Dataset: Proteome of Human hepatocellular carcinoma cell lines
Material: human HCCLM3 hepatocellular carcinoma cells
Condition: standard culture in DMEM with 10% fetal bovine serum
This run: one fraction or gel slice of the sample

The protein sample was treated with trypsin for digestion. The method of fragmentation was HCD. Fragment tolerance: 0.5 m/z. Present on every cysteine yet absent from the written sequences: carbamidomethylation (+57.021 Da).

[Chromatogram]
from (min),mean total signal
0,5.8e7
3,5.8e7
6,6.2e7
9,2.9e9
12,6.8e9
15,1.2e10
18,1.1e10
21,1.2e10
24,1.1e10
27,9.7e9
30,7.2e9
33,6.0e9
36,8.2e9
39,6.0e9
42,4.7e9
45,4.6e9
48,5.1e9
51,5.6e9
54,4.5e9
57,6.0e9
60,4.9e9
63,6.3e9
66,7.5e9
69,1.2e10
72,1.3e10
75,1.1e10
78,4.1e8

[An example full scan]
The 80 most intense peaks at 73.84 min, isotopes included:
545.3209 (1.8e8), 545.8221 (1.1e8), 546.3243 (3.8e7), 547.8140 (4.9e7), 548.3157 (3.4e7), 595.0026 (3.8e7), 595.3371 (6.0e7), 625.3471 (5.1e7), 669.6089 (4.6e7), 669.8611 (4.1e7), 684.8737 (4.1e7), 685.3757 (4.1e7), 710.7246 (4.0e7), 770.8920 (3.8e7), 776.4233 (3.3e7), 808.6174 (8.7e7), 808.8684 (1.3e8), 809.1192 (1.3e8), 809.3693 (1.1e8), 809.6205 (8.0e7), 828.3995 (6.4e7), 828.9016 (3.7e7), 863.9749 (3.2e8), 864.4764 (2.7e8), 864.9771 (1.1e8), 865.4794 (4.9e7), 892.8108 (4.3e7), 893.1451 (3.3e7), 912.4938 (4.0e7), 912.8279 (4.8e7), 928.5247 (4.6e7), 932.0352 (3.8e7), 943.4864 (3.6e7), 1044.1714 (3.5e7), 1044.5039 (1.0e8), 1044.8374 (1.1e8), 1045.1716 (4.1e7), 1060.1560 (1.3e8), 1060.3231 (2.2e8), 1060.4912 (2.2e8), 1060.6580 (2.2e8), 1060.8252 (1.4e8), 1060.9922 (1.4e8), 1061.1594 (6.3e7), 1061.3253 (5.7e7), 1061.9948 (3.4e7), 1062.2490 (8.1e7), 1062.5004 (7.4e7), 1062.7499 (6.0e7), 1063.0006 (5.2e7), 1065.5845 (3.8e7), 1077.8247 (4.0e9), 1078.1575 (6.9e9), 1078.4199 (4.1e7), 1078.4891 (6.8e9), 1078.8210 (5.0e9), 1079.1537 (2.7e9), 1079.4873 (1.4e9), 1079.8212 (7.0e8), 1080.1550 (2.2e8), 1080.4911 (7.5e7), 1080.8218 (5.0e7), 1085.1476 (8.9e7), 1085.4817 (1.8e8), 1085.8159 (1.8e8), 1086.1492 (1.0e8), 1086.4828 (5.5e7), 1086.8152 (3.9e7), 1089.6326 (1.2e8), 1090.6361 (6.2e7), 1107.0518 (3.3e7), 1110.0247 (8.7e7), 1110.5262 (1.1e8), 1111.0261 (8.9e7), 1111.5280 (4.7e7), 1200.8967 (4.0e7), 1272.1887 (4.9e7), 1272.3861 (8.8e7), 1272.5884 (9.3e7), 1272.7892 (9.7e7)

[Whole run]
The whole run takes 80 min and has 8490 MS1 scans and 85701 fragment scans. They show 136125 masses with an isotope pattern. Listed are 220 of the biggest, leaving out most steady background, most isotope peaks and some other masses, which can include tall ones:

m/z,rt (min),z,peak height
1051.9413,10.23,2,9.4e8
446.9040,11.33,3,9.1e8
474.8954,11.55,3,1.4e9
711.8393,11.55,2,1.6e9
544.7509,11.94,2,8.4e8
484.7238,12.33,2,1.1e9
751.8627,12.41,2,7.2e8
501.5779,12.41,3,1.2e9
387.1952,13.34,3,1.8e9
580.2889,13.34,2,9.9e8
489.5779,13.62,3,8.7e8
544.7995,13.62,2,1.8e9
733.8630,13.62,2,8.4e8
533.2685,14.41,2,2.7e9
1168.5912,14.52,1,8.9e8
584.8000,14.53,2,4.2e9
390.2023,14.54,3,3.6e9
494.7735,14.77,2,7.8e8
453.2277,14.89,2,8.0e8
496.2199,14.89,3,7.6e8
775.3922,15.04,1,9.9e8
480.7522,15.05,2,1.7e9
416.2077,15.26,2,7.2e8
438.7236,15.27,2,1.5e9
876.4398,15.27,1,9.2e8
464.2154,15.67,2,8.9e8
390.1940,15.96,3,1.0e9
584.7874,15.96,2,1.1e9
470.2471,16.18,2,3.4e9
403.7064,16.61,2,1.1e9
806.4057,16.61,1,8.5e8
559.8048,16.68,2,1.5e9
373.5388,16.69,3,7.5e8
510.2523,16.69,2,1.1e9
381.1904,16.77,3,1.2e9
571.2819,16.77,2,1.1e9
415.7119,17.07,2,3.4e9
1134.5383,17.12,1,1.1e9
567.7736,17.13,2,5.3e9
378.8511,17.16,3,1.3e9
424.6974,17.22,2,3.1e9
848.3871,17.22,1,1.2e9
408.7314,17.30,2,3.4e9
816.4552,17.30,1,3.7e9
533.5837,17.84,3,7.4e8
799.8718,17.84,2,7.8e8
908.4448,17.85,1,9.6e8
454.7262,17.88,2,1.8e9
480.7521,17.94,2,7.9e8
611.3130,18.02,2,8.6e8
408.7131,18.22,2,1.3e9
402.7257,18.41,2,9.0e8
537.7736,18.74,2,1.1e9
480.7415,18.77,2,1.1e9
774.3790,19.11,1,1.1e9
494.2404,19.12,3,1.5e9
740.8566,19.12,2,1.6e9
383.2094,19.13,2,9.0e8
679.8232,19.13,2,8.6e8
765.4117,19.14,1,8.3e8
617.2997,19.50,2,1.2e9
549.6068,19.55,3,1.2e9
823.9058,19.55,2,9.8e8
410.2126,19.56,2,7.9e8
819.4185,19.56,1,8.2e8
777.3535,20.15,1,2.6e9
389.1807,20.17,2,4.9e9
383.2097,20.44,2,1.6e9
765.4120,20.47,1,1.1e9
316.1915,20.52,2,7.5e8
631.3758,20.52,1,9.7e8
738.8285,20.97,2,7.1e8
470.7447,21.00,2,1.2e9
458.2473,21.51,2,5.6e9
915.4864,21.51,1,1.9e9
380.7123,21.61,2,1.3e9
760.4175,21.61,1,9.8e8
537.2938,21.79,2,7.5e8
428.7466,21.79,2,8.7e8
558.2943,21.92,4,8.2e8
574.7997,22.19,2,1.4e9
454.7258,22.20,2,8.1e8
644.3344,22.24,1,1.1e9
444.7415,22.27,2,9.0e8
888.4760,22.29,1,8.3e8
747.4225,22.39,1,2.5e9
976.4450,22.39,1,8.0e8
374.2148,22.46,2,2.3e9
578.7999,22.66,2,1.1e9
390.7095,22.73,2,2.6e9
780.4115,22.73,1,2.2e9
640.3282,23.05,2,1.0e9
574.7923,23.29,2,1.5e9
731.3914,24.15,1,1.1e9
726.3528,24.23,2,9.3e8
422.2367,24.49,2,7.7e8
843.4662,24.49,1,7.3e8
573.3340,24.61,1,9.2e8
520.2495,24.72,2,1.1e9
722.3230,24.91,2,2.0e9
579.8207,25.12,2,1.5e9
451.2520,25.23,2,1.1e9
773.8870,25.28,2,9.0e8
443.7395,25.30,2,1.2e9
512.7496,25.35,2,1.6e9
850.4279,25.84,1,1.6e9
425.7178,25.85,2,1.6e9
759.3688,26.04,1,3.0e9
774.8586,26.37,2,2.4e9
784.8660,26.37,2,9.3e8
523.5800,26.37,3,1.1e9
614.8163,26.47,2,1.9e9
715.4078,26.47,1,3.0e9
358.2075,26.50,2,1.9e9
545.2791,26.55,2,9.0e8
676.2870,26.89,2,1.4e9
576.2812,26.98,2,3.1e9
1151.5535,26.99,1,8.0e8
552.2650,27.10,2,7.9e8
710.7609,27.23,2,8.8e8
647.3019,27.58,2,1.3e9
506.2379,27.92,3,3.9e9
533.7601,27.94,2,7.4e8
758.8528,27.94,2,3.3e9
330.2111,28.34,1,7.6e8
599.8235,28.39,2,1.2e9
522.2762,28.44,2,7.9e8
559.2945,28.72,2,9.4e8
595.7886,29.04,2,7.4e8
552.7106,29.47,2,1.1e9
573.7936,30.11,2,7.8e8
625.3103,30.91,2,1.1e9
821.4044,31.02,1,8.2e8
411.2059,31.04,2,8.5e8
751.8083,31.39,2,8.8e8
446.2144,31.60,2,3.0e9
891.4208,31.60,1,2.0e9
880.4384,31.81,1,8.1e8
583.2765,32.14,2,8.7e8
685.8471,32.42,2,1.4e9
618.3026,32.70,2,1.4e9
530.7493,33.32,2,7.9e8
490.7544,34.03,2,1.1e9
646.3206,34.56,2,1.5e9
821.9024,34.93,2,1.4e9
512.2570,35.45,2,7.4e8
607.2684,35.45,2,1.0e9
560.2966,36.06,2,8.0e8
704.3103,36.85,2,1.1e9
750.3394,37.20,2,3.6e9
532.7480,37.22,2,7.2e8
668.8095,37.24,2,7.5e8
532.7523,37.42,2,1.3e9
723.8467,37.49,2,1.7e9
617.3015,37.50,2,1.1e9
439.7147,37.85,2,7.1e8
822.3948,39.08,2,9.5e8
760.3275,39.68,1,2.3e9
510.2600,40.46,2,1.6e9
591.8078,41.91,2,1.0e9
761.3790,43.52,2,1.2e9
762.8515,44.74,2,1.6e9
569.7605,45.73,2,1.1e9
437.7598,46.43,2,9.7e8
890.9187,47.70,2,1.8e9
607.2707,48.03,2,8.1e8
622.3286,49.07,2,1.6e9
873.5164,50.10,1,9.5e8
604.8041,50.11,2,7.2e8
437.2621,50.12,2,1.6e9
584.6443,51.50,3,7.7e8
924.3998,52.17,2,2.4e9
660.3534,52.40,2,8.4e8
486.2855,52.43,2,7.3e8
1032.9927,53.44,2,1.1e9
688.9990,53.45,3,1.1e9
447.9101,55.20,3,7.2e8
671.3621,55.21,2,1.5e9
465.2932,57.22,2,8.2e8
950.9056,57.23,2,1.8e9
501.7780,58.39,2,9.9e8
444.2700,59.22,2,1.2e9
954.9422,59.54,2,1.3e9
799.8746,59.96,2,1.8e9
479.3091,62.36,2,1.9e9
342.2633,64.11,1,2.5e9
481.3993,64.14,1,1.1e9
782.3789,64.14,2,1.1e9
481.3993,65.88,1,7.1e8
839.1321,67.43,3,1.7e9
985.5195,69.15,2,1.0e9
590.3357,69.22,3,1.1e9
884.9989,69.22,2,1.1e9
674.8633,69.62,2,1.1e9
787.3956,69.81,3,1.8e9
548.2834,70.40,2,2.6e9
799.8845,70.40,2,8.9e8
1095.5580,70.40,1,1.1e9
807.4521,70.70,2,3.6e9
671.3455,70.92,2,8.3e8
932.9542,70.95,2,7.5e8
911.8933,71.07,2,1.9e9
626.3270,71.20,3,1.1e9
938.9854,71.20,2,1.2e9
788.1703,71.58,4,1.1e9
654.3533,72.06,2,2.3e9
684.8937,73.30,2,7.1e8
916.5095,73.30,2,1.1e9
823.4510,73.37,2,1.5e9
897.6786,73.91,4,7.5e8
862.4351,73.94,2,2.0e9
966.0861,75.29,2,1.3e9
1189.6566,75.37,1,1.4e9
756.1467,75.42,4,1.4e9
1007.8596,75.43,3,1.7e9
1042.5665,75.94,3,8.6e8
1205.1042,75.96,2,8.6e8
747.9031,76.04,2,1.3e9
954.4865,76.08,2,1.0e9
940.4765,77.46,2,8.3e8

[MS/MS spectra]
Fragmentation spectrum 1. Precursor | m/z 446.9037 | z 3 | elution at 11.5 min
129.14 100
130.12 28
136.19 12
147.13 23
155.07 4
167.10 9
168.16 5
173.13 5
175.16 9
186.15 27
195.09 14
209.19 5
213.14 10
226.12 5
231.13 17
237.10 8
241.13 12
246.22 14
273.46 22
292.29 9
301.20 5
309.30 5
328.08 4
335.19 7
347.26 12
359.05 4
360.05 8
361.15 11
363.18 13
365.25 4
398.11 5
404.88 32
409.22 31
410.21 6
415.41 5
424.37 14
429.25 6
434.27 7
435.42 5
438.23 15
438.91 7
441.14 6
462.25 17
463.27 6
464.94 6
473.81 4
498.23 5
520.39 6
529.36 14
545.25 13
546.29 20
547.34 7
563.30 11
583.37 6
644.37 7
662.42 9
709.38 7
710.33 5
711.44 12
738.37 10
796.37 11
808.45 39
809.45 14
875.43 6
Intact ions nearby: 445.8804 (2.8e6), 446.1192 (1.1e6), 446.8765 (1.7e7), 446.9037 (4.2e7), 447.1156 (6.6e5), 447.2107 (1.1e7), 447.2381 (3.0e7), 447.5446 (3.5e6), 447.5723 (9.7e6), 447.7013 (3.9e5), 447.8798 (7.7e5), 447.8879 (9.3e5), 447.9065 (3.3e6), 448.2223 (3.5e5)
Assignment: EESGKPGAHVTVK
Confidence in the match: 99%
Source protein: Heterogeneous nuclear ribonucleoproteins A2/B1 (HNRNPA2B1, P22626)
What each peak is: {"147.13": "y1+", "246.22": "y2+", "347.26": "y3+", "583.37": "y5+", "292.29": "y5++", "711.44": "y7+", "808.45": "y8+", "404.88": "y8++", "361.15": "y11+++", "129.14": "y1-H2O+", "429.25": "y4-NH3+", "241.13": "b2-H2O+", "738.37": "b8-H2O+", "875.43": "b9-H2O+", "438.23": "b9-H2O++", "231.13": "a2+", "809.45": "y8+ isotope"}

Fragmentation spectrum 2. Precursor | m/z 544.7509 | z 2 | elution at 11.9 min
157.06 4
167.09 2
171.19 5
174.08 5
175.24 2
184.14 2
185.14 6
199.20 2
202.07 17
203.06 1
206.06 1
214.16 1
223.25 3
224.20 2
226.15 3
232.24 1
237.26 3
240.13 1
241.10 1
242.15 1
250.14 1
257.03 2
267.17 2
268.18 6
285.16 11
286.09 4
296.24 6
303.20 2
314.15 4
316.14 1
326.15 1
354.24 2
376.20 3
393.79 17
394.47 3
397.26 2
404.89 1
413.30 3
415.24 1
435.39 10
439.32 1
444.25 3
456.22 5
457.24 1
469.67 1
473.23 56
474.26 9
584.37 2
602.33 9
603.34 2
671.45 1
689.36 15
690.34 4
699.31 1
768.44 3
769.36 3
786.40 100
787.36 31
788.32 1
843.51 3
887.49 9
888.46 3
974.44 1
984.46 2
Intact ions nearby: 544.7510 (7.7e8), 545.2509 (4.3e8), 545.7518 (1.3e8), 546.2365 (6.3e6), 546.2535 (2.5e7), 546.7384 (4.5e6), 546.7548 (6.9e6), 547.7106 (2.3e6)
Assignment: NSTPSEPGSGR
Confidence in the match: 99%
Source protein: Hepatoma-derived growth factor (HDGF, P51858)
What each peak is: {"376.20": "y4+", "473.23": "y5+", "237.26": "y5++", "602.33": "y6+", "689.36": "y7+", "786.40": "y8+", "393.79": "y8++", "887.49": "y9+", "444.25": "y9++", "202.07": "b2+", "303.20": "b3+", "157.06": "y1-H2O+", "456.22": "y5-NH3+", "584.37": "y6-H2O+", "768.44": "y8-H2O+", "769.36": "y8-NH3+", "435.39": "y9-H2O++", "184.14": "b2-H2O+", "185.14": "b2-NH3+", "285.16": "b3-H2O+", "174.08": "a2+", "457.24": "y5-NH3+ isotope", "474.26": "y5+ isotope", "603.34": "y6+ isotope", "690.34": "y7+ isotope", "787.36": "y8+ isotope", "888.46": "y9+ isotope"}

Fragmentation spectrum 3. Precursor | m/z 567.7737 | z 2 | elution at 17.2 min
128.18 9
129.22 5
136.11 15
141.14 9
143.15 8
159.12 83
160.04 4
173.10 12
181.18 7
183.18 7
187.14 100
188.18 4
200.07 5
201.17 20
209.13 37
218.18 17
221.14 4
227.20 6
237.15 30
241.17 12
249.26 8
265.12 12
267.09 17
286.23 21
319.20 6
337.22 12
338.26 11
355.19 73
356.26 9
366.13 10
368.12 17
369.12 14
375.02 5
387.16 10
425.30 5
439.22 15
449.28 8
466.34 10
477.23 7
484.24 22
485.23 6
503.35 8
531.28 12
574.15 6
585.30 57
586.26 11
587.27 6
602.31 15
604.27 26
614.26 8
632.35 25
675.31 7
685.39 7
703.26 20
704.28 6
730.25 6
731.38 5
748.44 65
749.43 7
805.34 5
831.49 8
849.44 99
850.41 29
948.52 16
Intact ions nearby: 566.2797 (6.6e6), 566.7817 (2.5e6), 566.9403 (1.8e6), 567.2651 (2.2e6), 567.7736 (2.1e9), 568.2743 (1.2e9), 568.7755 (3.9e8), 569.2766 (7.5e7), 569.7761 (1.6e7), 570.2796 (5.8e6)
Assignment: DAVTYTEHAK
Confidence in the match: 99%
Source protein: Histone H4 (H4C1, P62805)
What each peak is: {"218.18": "y2+", "355.19": "y3+", "484.24": "y4+", "585.30": "y5+", "748.44": "y6+", "849.44": "y7+", "425.30": "y7++", "948.52": "y8+", "187.14": "b2+", "286.23": "b3+", "387.16": "b4+", "200.07": "y2-H2O+", "201.17": "y2-NH3+", "337.22": "y3-H2O+", "159.12": "a2+", "136.11": "Imm-Y", "356.26": "y3+ isotope", "485.23": "y4+ isotope", "586.26": "y5+ isotope", "749.43": "y6+ isotope", "850.41": "y7+ isotope"}

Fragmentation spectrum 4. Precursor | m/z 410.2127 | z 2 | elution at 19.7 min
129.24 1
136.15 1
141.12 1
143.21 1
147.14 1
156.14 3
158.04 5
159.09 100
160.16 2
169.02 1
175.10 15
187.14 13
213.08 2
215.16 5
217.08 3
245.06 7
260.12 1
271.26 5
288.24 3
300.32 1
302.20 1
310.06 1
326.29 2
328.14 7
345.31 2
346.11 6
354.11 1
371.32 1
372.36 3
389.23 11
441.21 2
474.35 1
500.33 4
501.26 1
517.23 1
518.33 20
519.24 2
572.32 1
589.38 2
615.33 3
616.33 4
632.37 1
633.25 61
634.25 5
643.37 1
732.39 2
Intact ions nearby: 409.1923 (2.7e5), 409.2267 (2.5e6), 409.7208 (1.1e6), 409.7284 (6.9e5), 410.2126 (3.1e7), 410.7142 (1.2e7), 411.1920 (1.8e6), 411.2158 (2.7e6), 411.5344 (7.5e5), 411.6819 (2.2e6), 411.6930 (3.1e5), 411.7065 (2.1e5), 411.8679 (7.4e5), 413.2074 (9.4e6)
Assignment: SVDETLR
Confidence in the match: 99%
Source protein: Peroxiredoxin-1 (PRDX1, Q06830) (or a close relative)
What each peak is: {"175.10": "y1+", "288.24": "y2+", "389.23": "y3+", "518.33": "y4+", "633.25": "y5+", "187.14": "b2+", "158.04": "y1-NH3+", "271.26": "y2-NH3+", "500.33": "y4-H2O+", "615.33": "y5-H2O+", "616.33": "y5-NH3+", "159.09": "a2+", "519.24": "y4+ isotope", "634.25": "y5+ isotope"}

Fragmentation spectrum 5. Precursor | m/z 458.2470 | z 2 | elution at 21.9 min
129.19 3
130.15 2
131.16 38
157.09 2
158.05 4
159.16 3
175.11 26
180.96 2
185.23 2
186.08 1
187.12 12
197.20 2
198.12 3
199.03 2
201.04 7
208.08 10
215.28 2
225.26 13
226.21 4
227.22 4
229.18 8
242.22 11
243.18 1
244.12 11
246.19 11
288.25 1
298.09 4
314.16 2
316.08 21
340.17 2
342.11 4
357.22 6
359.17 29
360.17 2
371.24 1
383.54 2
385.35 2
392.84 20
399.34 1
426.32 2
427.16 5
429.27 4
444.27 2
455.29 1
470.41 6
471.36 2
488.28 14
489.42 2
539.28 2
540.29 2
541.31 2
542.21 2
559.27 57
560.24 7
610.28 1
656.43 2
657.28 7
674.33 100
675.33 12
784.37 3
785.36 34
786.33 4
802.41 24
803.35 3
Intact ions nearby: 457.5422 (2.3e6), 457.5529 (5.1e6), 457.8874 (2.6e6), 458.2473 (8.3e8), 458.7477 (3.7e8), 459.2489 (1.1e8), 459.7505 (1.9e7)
Assignment: LQDAEIAR
Confidence in the match: 99%
Source protein: Protein S100-A6 (S100A6, P06703)
What each peak is: {"175.11": "y1+", "246.19": "y2+", "359.17": "y3+", "488.28": "y4+", "559.27": "y5+", "674.33": "y6+", "802.41": "y7+", "242.22": "b2+", "357.22": "b3+", "157.09": "y1-H2O+", "158.05": "y1-NH3+", "229.18": "y2-NH3+", "541.31": "y5-H2O+", "656.43": "y6-H2O+", "657.28": "y6-NH3+", "784.37": "y7-H2O+", "785.36": "y7-NH3+", "392.84": "y7-H2O++", "225.26": "b2-NH3+", "539.28": "b5-H2O+", "360.17": "y3+ isotope", "489.42": "y4+ isotope", "560.24": "y5+ isotope", "675.33": "y6+ isotope", "786.33": "y7-NH3+ isotope", "803.35": "y7+ isotope"}

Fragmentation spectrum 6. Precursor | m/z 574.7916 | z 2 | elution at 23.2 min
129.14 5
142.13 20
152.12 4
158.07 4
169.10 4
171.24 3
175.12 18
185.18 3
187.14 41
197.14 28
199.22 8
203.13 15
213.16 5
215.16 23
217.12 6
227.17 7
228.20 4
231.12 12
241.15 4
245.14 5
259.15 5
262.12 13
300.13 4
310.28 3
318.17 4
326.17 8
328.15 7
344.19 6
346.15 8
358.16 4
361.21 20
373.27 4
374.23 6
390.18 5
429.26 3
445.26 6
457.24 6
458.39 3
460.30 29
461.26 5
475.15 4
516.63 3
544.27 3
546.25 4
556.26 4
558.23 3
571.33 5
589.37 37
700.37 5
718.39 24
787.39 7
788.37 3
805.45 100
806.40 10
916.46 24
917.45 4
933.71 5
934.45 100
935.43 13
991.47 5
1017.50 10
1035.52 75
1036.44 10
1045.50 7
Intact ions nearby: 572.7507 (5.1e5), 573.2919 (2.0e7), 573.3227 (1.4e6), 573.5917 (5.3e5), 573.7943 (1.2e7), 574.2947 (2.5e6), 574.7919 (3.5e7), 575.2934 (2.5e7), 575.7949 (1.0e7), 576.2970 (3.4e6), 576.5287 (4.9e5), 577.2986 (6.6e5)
Assignment: ITESEEVVSR
Confidence in the match: 99%
Source protein: Prelamin-A/C (LMNA, P02545)
What each peak is: {"175.12": "y1+", "262.12": "y2+", "361.21": "y3+", "460.30": "y4+", "589.37": "y5+", "718.39": "y6+", "805.45": "y7+", "934.45": "y8+", "1035.52": "y9+", "215.16": "b2+", "158.07": "y1-NH3+", "245.14": "y2-NH3+", "571.33": "y5-H2O+", "700.37": "y6-H2O+", "787.39": "y7-H2O+", "916.46": "y8-H2O+", "1017.50": "y9-H2O+", "197.14": "b2-H2O+", "326.17": "b3-H2O+", "187.14": "a2+", "461.26": "y4+ isotope", "806.40": "y7+ isotope", "935.43": "y8+ isotope", "1036.44": "y9+ isotope"}

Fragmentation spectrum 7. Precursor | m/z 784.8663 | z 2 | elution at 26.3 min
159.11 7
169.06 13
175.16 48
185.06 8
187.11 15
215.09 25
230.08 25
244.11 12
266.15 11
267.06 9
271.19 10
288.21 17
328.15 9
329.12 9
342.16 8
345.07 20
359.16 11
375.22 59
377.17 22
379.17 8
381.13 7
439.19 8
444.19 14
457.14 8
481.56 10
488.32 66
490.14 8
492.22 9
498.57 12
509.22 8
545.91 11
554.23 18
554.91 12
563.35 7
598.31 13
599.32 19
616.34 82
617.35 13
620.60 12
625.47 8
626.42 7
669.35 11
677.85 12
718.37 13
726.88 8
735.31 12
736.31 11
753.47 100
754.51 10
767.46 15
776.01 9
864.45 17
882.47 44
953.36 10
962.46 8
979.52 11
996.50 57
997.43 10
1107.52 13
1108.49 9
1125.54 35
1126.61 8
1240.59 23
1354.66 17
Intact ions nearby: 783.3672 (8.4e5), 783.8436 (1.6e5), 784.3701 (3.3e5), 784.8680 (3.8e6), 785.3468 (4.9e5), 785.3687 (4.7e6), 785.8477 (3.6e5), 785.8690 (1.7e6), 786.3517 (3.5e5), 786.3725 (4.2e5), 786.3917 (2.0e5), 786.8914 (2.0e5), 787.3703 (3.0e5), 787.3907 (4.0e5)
Assignment: VDNDENEHQLSLR
Confidence in the match: 99%
Source protein: Nucleophosmin (NPM1, P06748)
What each peak is: {"175.16": "y1+", "288.21": "y2+", "375.22": "y3+", "488.32": "y4+", "616.34": "y5+", "753.47": "y6+", "377.17": "y6++", "882.47": "y7+", "996.50": "y8+", "1125.54": "y9+", "563.35": "y9++", "1240.59": "y10+", "1354.66": "y11+", "677.85": "y11++", "735.31": "y12++", "215.09": "b2+", "329.12": "b3+", "444.19": "b4+", "953.36": "b8+", "271.19": "y2-NH3+", "599.32": "y5-NH3+", "864.45": "y7-H2O+", "979.52": "y8-NH3+", "1107.52": "y9-H2O+", "187.11": "a2+", "776.01": "precursor-H2O++", "617.35": "y5+ isotope", "754.51": "y6+ isotope", "997.43": "y8+ isotope", "1126.61": "y9+ isotope"}

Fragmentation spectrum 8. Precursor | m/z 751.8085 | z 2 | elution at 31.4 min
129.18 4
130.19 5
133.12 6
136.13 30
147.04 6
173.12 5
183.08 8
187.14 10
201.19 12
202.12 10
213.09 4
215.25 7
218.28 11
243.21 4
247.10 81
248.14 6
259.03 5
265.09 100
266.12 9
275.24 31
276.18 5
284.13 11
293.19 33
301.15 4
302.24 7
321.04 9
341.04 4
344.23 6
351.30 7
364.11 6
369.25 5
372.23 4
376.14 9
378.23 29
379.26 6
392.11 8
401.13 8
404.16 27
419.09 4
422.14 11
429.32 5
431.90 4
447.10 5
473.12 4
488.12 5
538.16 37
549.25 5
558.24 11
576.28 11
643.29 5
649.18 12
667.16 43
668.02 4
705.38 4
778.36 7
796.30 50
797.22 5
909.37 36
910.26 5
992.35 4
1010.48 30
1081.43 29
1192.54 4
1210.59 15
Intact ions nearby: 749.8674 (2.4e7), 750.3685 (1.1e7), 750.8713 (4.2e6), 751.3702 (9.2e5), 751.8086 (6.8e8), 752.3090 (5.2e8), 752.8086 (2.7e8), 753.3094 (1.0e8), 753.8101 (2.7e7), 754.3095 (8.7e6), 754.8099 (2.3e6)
Assignment: EYEATLEECCAK
Confidence in the match: 99%
Source protein: Albumin (ALB, P02769, Bos taurus), a common contaminant
What each peak is: {"147.04": "y1+", "218.28": "y2+", "378.23": "y3+", "538.16": "y4+", "667.16": "y5+", "796.30": "y6+", "909.37": "y7+", "1010.48": "y8+", "1081.43": "y9+", "1210.59": "y10+", "293.19": "b2+", "422.14": "b3+", "129.18": "y1-H2O+", "130.19": "y1-NH3+", "201.19": "y2-NH3+", "649.18": "y5-H2O+", "778.36": "y6-H2O+", "992.35": "y8-H2O+", "1192.54": "y10-H2O+", "275.24": "b2-H2O+", "404.16": "b3-H2O+", "576.28": "b5-H2O+", "265.09": "a2+", "136.13": "Imm-Y", "379.26": "y3+ isotope", "668.02": "y5+ isotope", "797.22": "y6+ isotope", "910.26": "y7+ isotope"}

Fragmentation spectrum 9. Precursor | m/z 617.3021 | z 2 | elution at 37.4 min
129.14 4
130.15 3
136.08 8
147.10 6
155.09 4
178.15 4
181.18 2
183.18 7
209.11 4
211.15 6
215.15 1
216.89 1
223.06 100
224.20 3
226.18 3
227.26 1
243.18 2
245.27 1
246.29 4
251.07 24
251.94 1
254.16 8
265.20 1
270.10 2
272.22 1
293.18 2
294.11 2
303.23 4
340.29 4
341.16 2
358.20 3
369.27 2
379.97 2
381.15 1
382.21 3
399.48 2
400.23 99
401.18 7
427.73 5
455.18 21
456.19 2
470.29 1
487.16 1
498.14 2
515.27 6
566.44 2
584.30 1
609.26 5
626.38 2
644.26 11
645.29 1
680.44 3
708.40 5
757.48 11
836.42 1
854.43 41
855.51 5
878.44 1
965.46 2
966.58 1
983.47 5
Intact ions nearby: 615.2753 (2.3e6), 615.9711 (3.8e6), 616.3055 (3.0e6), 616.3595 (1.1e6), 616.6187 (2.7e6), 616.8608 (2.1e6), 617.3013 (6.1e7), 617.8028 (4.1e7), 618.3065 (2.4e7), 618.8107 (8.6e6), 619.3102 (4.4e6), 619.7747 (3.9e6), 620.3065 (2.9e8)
Assignment: SYEPLEDPGVK
Confidence in the match: 99%
Source protein: Transaldolase (TALDO1, P37837)
What each peak is: {"147.10": "y1+", "246.29": "y2+", "303.23": "y3+", "400.23": "y4+", "515.27": "y5+", "644.26": "y6+", "757.48": "y7+", "854.43": "y8+", "427.73": "y8++", "983.47": "y9+", "251.07": "b2+", "129.14": "y1-H2O+", "382.21": "y4-H2O+", "626.38": "y6-H2O+", "965.46": "y9-H2O+", "223.06": "a2+", "136.08": "Imm-Y", "401.18": "y4+ isotope", "645.29": "y6+ isotope", "855.51": "y8+ isotope", "966.58": "y9-H2O+ isotope"}

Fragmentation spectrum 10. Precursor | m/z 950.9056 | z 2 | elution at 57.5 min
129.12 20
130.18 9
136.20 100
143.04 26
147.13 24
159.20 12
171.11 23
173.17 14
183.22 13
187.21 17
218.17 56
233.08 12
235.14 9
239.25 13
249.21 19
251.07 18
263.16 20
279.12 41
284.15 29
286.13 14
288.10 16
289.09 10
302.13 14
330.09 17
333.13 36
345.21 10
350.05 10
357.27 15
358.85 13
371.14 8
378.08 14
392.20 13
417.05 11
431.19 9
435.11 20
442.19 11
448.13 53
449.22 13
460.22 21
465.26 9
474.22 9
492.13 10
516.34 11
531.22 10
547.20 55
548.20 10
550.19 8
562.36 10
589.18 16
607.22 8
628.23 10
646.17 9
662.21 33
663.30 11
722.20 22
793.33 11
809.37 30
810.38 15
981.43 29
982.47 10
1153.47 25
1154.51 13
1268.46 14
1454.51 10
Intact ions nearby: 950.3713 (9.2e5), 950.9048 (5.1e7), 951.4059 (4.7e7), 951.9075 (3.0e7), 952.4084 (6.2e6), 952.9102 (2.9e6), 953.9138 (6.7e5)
Assignment: LGIYDADGDGDFDVDDAK
Confidence in the match: 99%
Source protein: Aspartyl/asparaginyl beta-hydroxylase (ASPH, Q12797)
What each peak is: {"147.13": "y1+", "218.17": "y2+", "333.13": "y3+", "448.13": "y4+", "547.20": "y5+", "662.21": "y6+", "809.37": "y7+", "981.43": "y9+", "1153.47": "y11+", "1268.46": "y12+", "1454.51": "y14+", "171.11": "b2+", "284.15": "b3+", "562.36": "b5+", "129.12": "y1-H2O+", "431.19": "y4-NH3+", "143.04": "a2+", "136.20": "Imm-Y", "449.22": "y4+ isotope", "548.20": "y5+ isotope", "663.30": "y6+ isotope", "810.38": "y7+ isotope", "982.47": "y9+ isotope", "1154.51": "y11+ isotope"}

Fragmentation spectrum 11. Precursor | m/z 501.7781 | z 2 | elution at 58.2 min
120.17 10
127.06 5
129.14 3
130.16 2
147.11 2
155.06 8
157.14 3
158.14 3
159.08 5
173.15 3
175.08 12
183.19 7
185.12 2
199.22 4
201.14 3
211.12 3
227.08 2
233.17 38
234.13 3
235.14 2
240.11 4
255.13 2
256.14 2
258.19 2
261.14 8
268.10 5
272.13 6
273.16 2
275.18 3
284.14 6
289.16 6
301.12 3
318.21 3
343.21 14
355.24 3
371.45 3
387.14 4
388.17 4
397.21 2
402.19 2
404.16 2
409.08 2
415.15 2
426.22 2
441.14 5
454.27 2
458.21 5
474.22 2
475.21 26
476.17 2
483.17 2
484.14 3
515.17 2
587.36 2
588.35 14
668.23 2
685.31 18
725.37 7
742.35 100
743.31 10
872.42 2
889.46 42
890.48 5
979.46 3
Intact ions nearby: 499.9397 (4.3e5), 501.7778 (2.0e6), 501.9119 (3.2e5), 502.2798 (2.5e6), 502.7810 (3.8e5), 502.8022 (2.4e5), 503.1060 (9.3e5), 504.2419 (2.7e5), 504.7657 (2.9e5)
Assignment: IFGPIWNR
Confidence in the match: 99%
Source protein: Glucose-6-phosphate 1-dehydrogenase (G6PD, P11413)
What each peak is: {"175.08": "y1+", "289.16": "y2+", "475.21": "y3+", "588.35": "y4+", "685.31": "y5+", "343.21": "y5++", "742.35": "y6+", "889.46": "y7+", "261.14": "b2+", "318.21": "b3+", "415.15": "b4+", "157.14": "y1-H2O+", "158.14": "y1-NH3+", "272.13": "y2-NH3+", "458.21": "y3-NH3+", "668.23": "y5-NH3+", "725.37": "y6-NH3+", "872.42": "y7-NH3+", "397.21": "b4-H2O+", "233.17": "a2+", "120.17": "Imm-F", "159.08": "Imm-W", "476.17": "y3+ isotope", "743.31": "y6+ isotope", "890.48": "y7+ isotope"}

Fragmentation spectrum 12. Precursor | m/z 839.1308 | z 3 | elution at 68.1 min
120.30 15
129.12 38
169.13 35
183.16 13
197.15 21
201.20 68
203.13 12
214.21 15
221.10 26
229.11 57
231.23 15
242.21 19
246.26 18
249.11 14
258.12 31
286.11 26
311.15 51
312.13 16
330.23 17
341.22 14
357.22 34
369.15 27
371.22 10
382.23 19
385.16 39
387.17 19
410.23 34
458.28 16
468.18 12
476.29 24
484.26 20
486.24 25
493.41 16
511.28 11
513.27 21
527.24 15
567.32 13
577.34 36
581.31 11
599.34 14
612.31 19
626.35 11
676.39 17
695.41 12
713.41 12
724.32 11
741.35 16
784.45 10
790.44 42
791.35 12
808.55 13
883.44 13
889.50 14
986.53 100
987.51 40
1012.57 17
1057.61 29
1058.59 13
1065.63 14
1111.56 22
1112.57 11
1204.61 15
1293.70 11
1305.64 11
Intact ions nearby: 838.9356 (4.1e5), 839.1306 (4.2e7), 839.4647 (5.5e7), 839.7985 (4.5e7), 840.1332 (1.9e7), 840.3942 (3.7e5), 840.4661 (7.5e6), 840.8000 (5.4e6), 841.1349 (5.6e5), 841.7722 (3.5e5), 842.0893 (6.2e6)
Assignment: VETGVLKPGMVVTFAPVNVTTEVK
Confidence in the match: 99%
Source protein: Elongation factor 1-alpha 1 (EEF1A1, P68104) (or a close relative)
What each peak is: {"246.26": "y2+", "476.29": "y4+", "577.34": "y5+", "676.39": "y6+", "790.44": "y7+", "889.50": "y8+", "986.53": "y9+", "1057.61": "y10+", "1204.61": "y11+", "1305.64": "y12+", "229.11": "b2+", "330.23": "b3+", "387.17": "b4+", "486.24": "b5+", "599.34": "b6+", "1012.57": "b10+", "1111.56": "b11+", "129.12": "y1-H2O+", "357.22": "y3-H2O+", "369.15": "b4-H2O+", "468.18": "b5-H2O+", "581.31": "b6-H2O+", "1293.70": "b13-H2O+", "201.20": "a2+", "458.28": "y4-H2O+ or a5+", "791.35": "y7+ isotope", "987.51": "y9+ isotope", "1058.59": "y10+ isotope", "1112.57": "b11+ isotope"}

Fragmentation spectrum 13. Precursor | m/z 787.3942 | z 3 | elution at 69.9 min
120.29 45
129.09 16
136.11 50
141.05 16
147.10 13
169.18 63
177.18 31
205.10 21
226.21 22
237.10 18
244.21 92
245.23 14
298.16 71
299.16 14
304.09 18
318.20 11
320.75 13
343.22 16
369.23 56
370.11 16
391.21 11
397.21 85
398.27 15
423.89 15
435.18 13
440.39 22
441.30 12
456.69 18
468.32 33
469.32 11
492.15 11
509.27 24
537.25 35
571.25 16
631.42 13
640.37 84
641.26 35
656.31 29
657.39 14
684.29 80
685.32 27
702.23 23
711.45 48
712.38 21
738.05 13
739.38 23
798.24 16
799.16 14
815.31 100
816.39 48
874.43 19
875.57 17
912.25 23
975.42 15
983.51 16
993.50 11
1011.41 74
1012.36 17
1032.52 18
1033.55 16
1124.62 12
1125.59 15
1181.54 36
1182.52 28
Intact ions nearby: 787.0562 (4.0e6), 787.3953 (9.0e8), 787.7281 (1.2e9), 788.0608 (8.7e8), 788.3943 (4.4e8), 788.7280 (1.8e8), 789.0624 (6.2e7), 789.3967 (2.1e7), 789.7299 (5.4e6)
Assignment: LNDGHFMPVLGFGTYAPAEVPK
Confidence in the match: 99%
Source protein: Aldo-keto reductase family 1 member C1 (AKR1C1, Q04828) (or a close relative)
What each peak is: {"147.10": "y1+", "244.21": "y2+", "343.22": "y3+", "640.37": "y6+", "320.75": "y6++", "711.45": "y7+", "874.43": "y8+", "975.42": "y9+", "1032.52": "y10+", "537.25": "b5+", "684.29": "b6+", "815.31": "b7+", "456.69": "b8++", "1011.41": "b9+", "1181.54": "b11+", "129.09": "y1-H2O+", "226.21": "y2-H2O+", "993.50": "b9-H2O+", "509.27": "a5+", "983.51": "a9+", "912.25": "b8+ or y17++", "136.11": "Imm-Y", "641.26": "y6+ isotope", "685.32": "b6+ isotope", "712.38": "y7+ isotope", "816.39": "b7+ isotope", "1012.36": "b9+ isotope", "1182.52": "b11+ isotope"}

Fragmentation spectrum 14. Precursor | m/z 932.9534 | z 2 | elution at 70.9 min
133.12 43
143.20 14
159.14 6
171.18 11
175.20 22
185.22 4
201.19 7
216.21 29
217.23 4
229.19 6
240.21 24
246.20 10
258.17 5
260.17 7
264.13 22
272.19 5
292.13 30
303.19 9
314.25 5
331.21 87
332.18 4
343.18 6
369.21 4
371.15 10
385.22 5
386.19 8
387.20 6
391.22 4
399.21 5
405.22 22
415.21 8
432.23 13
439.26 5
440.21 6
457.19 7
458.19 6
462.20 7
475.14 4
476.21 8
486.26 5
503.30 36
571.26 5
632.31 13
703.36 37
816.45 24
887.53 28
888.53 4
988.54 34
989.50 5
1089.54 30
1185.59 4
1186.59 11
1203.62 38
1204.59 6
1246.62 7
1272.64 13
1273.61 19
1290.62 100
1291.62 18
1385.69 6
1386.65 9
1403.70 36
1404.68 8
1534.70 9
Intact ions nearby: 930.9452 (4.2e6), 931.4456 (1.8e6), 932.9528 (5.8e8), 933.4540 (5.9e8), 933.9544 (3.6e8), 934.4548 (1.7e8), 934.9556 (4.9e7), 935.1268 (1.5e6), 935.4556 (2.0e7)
Assignment: AVCMLSNTTAIAEAWAR
Confidence in the match: 99%
Source protein: Tubulin alpha-1A chain (TUBA1A, Q71U36) (or a close relative)
What each peak is: {"175.20": "y1+", "246.20": "y2+", "432.23": "y3+", "503.30": "y4+", "632.31": "y5+", "703.36": "y6+", "816.45": "y7+", "887.53": "y8+", "988.54": "y9+", "1089.54": "y10+", "1203.62": "y11+", "1290.62": "y12+", "1403.70": "y13+", "1534.70": "y14+", "171.18": "b2+", "331.21": "b3+", "462.20": "b4+", "229.19": "y2-NH3+", "415.21": "y3-NH3+", "486.26": "y4-NH3+", "1185.59": "y11-H2O+", "1186.59": "y11-NH3+", "1272.64": "y12-H2O+", "1273.61": "y12-NH3+", "1385.69": "y13-H2O+", "1386.65": "y13-NH3+", "143.20": "a2+", "303.19": "a3+", "159.14": "Imm-W", "888.53": "y8+ isotope", "989.50": "y9+ isotope", "1204.59": "y11+ isotope", "1291.62": "y12+ isotope", "1404.68": "y13+ isotope"}

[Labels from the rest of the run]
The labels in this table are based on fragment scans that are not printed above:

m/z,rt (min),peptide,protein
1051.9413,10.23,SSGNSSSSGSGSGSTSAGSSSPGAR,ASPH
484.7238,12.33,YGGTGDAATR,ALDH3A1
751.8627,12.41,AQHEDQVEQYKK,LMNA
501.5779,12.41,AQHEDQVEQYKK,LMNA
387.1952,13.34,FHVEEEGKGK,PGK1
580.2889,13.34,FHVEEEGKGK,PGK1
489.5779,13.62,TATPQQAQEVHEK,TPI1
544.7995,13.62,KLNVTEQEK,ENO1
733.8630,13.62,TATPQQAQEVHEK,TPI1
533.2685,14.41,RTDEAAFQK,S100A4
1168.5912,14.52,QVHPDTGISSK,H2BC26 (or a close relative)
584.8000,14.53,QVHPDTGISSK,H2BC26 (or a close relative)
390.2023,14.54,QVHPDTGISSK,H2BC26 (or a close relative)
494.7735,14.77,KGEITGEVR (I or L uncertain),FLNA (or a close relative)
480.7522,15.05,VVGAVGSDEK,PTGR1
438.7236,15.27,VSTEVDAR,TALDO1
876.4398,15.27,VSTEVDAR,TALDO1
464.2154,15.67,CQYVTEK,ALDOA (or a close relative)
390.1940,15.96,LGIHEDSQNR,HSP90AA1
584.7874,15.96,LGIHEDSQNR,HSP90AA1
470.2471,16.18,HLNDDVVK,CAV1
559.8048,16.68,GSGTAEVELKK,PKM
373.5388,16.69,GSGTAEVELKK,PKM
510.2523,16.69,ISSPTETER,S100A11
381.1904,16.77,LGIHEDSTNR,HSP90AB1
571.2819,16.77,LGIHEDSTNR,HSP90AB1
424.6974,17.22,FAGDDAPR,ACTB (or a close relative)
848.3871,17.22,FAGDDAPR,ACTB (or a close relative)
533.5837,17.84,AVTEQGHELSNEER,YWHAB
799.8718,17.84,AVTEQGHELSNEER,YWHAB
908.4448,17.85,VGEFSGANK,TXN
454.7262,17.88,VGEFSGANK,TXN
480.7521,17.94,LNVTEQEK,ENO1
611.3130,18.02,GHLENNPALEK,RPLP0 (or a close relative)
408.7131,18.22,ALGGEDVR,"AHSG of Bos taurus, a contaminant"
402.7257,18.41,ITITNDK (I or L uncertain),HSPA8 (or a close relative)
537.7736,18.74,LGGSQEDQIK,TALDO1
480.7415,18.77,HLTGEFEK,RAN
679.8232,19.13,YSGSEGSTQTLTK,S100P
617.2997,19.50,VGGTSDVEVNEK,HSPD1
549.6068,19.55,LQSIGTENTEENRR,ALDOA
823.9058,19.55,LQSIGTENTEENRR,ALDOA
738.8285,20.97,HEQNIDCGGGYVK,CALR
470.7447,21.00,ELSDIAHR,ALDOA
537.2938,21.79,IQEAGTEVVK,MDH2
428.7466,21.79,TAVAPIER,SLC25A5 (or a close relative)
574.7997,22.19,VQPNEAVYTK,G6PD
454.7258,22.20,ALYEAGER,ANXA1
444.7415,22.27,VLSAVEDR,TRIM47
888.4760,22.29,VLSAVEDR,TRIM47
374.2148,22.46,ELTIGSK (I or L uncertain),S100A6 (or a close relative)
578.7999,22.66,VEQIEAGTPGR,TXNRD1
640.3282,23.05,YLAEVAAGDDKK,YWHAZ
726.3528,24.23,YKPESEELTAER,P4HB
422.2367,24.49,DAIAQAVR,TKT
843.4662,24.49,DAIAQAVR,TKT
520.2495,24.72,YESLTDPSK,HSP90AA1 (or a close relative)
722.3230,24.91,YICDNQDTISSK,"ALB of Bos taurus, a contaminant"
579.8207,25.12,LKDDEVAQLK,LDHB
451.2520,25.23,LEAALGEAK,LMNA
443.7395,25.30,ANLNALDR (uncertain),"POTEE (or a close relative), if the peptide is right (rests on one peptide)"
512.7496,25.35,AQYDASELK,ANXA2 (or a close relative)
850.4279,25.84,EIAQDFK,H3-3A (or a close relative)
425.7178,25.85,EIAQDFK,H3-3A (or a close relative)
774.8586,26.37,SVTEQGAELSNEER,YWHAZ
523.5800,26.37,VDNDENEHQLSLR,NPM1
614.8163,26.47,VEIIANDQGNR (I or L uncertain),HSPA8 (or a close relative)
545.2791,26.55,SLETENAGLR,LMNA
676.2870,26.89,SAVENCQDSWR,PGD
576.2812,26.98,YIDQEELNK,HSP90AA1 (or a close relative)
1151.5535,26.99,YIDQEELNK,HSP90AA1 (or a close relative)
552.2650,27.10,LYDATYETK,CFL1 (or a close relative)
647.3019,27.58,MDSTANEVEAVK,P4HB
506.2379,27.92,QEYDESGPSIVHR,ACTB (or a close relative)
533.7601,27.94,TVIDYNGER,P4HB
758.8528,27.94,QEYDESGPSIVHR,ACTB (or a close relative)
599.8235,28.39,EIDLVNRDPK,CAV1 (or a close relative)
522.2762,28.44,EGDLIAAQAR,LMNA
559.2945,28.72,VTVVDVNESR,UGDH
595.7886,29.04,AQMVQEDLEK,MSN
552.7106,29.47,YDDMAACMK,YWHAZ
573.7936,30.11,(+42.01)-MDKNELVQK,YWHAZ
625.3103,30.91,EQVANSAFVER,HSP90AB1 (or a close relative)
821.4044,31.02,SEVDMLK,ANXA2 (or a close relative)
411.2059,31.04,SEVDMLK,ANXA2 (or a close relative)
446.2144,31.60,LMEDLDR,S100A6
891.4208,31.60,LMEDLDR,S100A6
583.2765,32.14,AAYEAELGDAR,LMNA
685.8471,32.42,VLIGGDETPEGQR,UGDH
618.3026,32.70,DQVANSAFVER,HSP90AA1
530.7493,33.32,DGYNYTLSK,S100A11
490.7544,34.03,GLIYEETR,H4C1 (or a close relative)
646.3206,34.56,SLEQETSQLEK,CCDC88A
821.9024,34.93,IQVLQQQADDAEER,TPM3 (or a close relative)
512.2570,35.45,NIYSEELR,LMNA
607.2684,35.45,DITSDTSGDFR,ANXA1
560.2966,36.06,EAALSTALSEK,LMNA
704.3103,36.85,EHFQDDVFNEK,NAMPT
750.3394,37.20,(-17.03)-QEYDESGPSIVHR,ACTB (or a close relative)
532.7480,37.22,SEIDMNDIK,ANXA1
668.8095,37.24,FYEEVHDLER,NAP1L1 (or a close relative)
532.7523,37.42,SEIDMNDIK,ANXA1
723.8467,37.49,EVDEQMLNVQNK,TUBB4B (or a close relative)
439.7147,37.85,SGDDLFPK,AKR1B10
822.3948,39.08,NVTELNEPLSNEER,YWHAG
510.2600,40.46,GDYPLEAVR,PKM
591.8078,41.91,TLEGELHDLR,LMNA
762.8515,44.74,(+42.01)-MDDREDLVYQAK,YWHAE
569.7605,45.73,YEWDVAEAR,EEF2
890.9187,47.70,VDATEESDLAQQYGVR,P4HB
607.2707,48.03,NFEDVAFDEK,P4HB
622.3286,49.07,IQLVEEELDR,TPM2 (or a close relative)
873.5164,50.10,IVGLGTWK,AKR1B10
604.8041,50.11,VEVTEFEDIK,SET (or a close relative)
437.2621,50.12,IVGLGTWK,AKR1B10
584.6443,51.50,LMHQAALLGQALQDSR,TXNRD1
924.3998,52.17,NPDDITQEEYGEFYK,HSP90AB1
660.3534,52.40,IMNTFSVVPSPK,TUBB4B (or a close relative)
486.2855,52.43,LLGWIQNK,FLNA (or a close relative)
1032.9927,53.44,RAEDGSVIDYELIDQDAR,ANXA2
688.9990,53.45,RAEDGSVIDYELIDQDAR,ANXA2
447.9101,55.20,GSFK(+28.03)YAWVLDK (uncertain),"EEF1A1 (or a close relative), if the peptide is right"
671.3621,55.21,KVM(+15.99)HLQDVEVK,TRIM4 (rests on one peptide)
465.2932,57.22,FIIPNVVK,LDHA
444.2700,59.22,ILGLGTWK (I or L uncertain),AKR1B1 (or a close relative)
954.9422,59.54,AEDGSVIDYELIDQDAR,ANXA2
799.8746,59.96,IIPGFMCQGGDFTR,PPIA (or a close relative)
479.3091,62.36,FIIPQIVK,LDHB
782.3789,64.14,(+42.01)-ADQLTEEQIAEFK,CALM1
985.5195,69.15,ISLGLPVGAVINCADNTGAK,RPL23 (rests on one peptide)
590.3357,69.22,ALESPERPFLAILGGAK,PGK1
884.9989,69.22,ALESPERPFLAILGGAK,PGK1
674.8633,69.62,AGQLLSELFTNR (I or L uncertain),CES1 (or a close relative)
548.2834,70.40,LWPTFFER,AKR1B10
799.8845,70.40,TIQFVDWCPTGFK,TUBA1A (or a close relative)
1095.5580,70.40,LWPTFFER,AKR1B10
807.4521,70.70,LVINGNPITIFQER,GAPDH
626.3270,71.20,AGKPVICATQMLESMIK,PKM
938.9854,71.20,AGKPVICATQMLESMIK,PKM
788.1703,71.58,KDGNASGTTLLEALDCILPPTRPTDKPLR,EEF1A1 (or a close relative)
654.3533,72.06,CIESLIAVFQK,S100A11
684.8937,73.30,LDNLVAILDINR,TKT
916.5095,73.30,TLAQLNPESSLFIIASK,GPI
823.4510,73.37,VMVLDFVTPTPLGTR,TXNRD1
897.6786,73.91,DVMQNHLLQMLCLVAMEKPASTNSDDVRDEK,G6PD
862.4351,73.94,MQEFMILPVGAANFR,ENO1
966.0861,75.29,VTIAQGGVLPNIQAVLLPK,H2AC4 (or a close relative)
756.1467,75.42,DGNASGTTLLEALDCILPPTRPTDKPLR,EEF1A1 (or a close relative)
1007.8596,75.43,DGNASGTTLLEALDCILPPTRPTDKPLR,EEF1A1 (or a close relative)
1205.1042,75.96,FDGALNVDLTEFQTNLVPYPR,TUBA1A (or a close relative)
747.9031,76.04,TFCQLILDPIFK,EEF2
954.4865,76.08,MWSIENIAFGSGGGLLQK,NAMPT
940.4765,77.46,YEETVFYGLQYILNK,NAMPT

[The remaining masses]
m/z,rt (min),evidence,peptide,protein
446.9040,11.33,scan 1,EESGKPGAHVTVK,HNRNPA2B1
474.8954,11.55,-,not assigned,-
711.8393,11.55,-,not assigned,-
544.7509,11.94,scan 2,NSTPSEPGSGR,HDGF
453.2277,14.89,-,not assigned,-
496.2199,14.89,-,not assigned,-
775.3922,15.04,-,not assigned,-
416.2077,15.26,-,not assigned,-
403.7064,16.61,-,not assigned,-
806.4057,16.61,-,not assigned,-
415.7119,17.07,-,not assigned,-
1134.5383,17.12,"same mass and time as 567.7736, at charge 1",DAVTYTEHAK,H4C1
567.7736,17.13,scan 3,DAVTYTEHAK,H4C1
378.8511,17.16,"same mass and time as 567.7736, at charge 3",DAVTYTEHAK,H4C1
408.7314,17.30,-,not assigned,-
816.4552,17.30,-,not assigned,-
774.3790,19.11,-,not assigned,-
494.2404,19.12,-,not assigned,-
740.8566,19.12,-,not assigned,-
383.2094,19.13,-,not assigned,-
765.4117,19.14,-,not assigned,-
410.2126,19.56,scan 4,SVDETLR,PRDX1 (or a close relative)
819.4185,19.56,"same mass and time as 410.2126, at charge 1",SVDETLR,PRDX1 (or a close relative)
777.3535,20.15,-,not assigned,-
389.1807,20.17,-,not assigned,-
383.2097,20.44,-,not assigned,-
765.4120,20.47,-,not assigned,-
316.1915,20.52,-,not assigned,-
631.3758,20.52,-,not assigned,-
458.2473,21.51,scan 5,LQDAEIAR,S100A6
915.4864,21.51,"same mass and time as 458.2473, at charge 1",LQDAEIAR,S100A6
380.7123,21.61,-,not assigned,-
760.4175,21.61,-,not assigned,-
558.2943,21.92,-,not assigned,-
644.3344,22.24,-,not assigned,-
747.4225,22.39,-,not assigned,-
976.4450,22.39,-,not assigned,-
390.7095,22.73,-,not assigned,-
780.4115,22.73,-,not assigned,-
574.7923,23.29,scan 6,ITESEEVVSR,LMNA
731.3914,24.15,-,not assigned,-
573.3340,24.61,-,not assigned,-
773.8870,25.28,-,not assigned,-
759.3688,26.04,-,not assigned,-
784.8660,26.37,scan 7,VDNDENEHQLSLR,NPM1
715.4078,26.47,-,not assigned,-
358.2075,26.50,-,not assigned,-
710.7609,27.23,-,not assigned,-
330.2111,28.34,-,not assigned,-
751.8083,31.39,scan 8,EYEATLEECCAK,"ALB of Bos taurus, a contaminant"
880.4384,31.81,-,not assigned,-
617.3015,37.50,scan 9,SYEPLEDPGVK,TALDO1
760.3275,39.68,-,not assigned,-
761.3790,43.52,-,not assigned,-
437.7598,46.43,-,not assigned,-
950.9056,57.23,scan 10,LGIYDADGDGDFDVDDAK,ASPH
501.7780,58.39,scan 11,IFGPIWNR,G6PD
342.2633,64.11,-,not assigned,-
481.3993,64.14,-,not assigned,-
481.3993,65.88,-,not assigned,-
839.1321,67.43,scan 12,VETGVLKPGMVVTFAPVNVTTEVK,EEF1A1 (or a close relative)
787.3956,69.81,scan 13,LNDGHFMPVLGFGTYAPAEVPK,AKR1C1 (or a close relative)
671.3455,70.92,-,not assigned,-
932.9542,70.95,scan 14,AVCMLSNTTAIAEAWAR,TUBA1A (or a close relative)
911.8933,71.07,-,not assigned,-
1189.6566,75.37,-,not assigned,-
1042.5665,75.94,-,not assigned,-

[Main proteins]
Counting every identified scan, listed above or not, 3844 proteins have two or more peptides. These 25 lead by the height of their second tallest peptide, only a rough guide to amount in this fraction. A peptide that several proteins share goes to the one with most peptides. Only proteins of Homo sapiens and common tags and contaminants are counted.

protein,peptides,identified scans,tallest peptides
"Histone H2B type 3-B (H2BC26, Q8N257) (or a close relative)",9,47,4.2e9 4.1e9 1.3e8
"Actin, cytoplasmic 1 (ACTB, P60709)",43,199,4.0e9 3.9e9 3.7e9
"Protein S100-A6 (S100A6, P06703)",7,24,5.6e9 3.0e9 2.3e9
"Heat shock protein HSP 90-beta (HSP90AB1, P08238)",24,83,2.6e9 2.4e9 1.1e9
"14-3-3 protein zeta/delta (YWHAZ, P63104)",17,76,3.5e9 2.4e9 1.1e9
"Heat shock protein HSP 90-alpha (HSP90AA1, P07900)",45,113,3.1e9 2.0e9 1.4e9
"Alpha-enolase (ENO1, P06733)",30,80,2.0e9 1.8e9 7.9e8
"Elongation factor 1-alpha 1 (EEF1A1, P68104) (or a close relative)",38,247,1.7e9 1.7e9 1.1e9
"Tubulin beta-4B chain (TUBB4B, P68371)",42,225,1.8e9 1.7e9 1.4e9
"Annexin A2 (ANXA2, P07355)",33,83,2.7e9 1.6e9 1.5e9
"Aldo-keto reductase family 1 member B10 (AKR1B10, O60218)",31,79,2.6e9 1.6e9 7.1e8
"Pyruvate kinase PKM (PKM, P14618)",40,192,1.6e9 1.5e9 1.5e9
"L-lactate dehydrogenase B chain (LDHB, P07195)",15,68,1.9e9 1.5e9 3.0e8
"Protein disulfide-isomerase (P4HB, P07237)",34,108,1.8e9 1.3e9 9.3e8
"Isoform 2 of Tropomyosin alpha-3 chain (TPM3, P06753-2)",12,36,1.4e9 1.3e9 3.5e8
"Prelamin-A/C (LMNA, P02545)",56,148,1.5e9 1.2e9 1.1e9
"Fructose-bisphosphate aldolase A (ALDOA, P04075)",25,79,1.2e9 1.2e9 8.9e8
"6-phosphogluconate dehydrogenase, decarboxylating (PGD, P52209)",19,35,1.4e9 1.2e9 8.3e8
"Caveolin-1 (CAV1, Q03135)",7,18,3.4e9 1.2e9 3.5e8
"Thioredoxin reductase 1, cytoplasmic (TXNRD1, Q16881)",35,185,1.5e9 1.1e9 7.7e8
"Heat shock cognate 71 kDa protein (HSPA8, P11142)",29,123,1.9e9 1.1e9 1.0e9
"Elongation factor 2 (EEF2, P13639)",38,110,1.3e9 1.1e9 7.9e8
"Phosphoglycerate kinase 1 (PGK1, P00558)",26,66,1.8e9 1.1e9 2.0e8
"Transaldolase (TALDO1, P37837)",18,27,1.5e9 1.1e9 1.1e9
"Histone H4 (H4C1, P62805)",9,26,5.3e9 1.1e9 1.6e8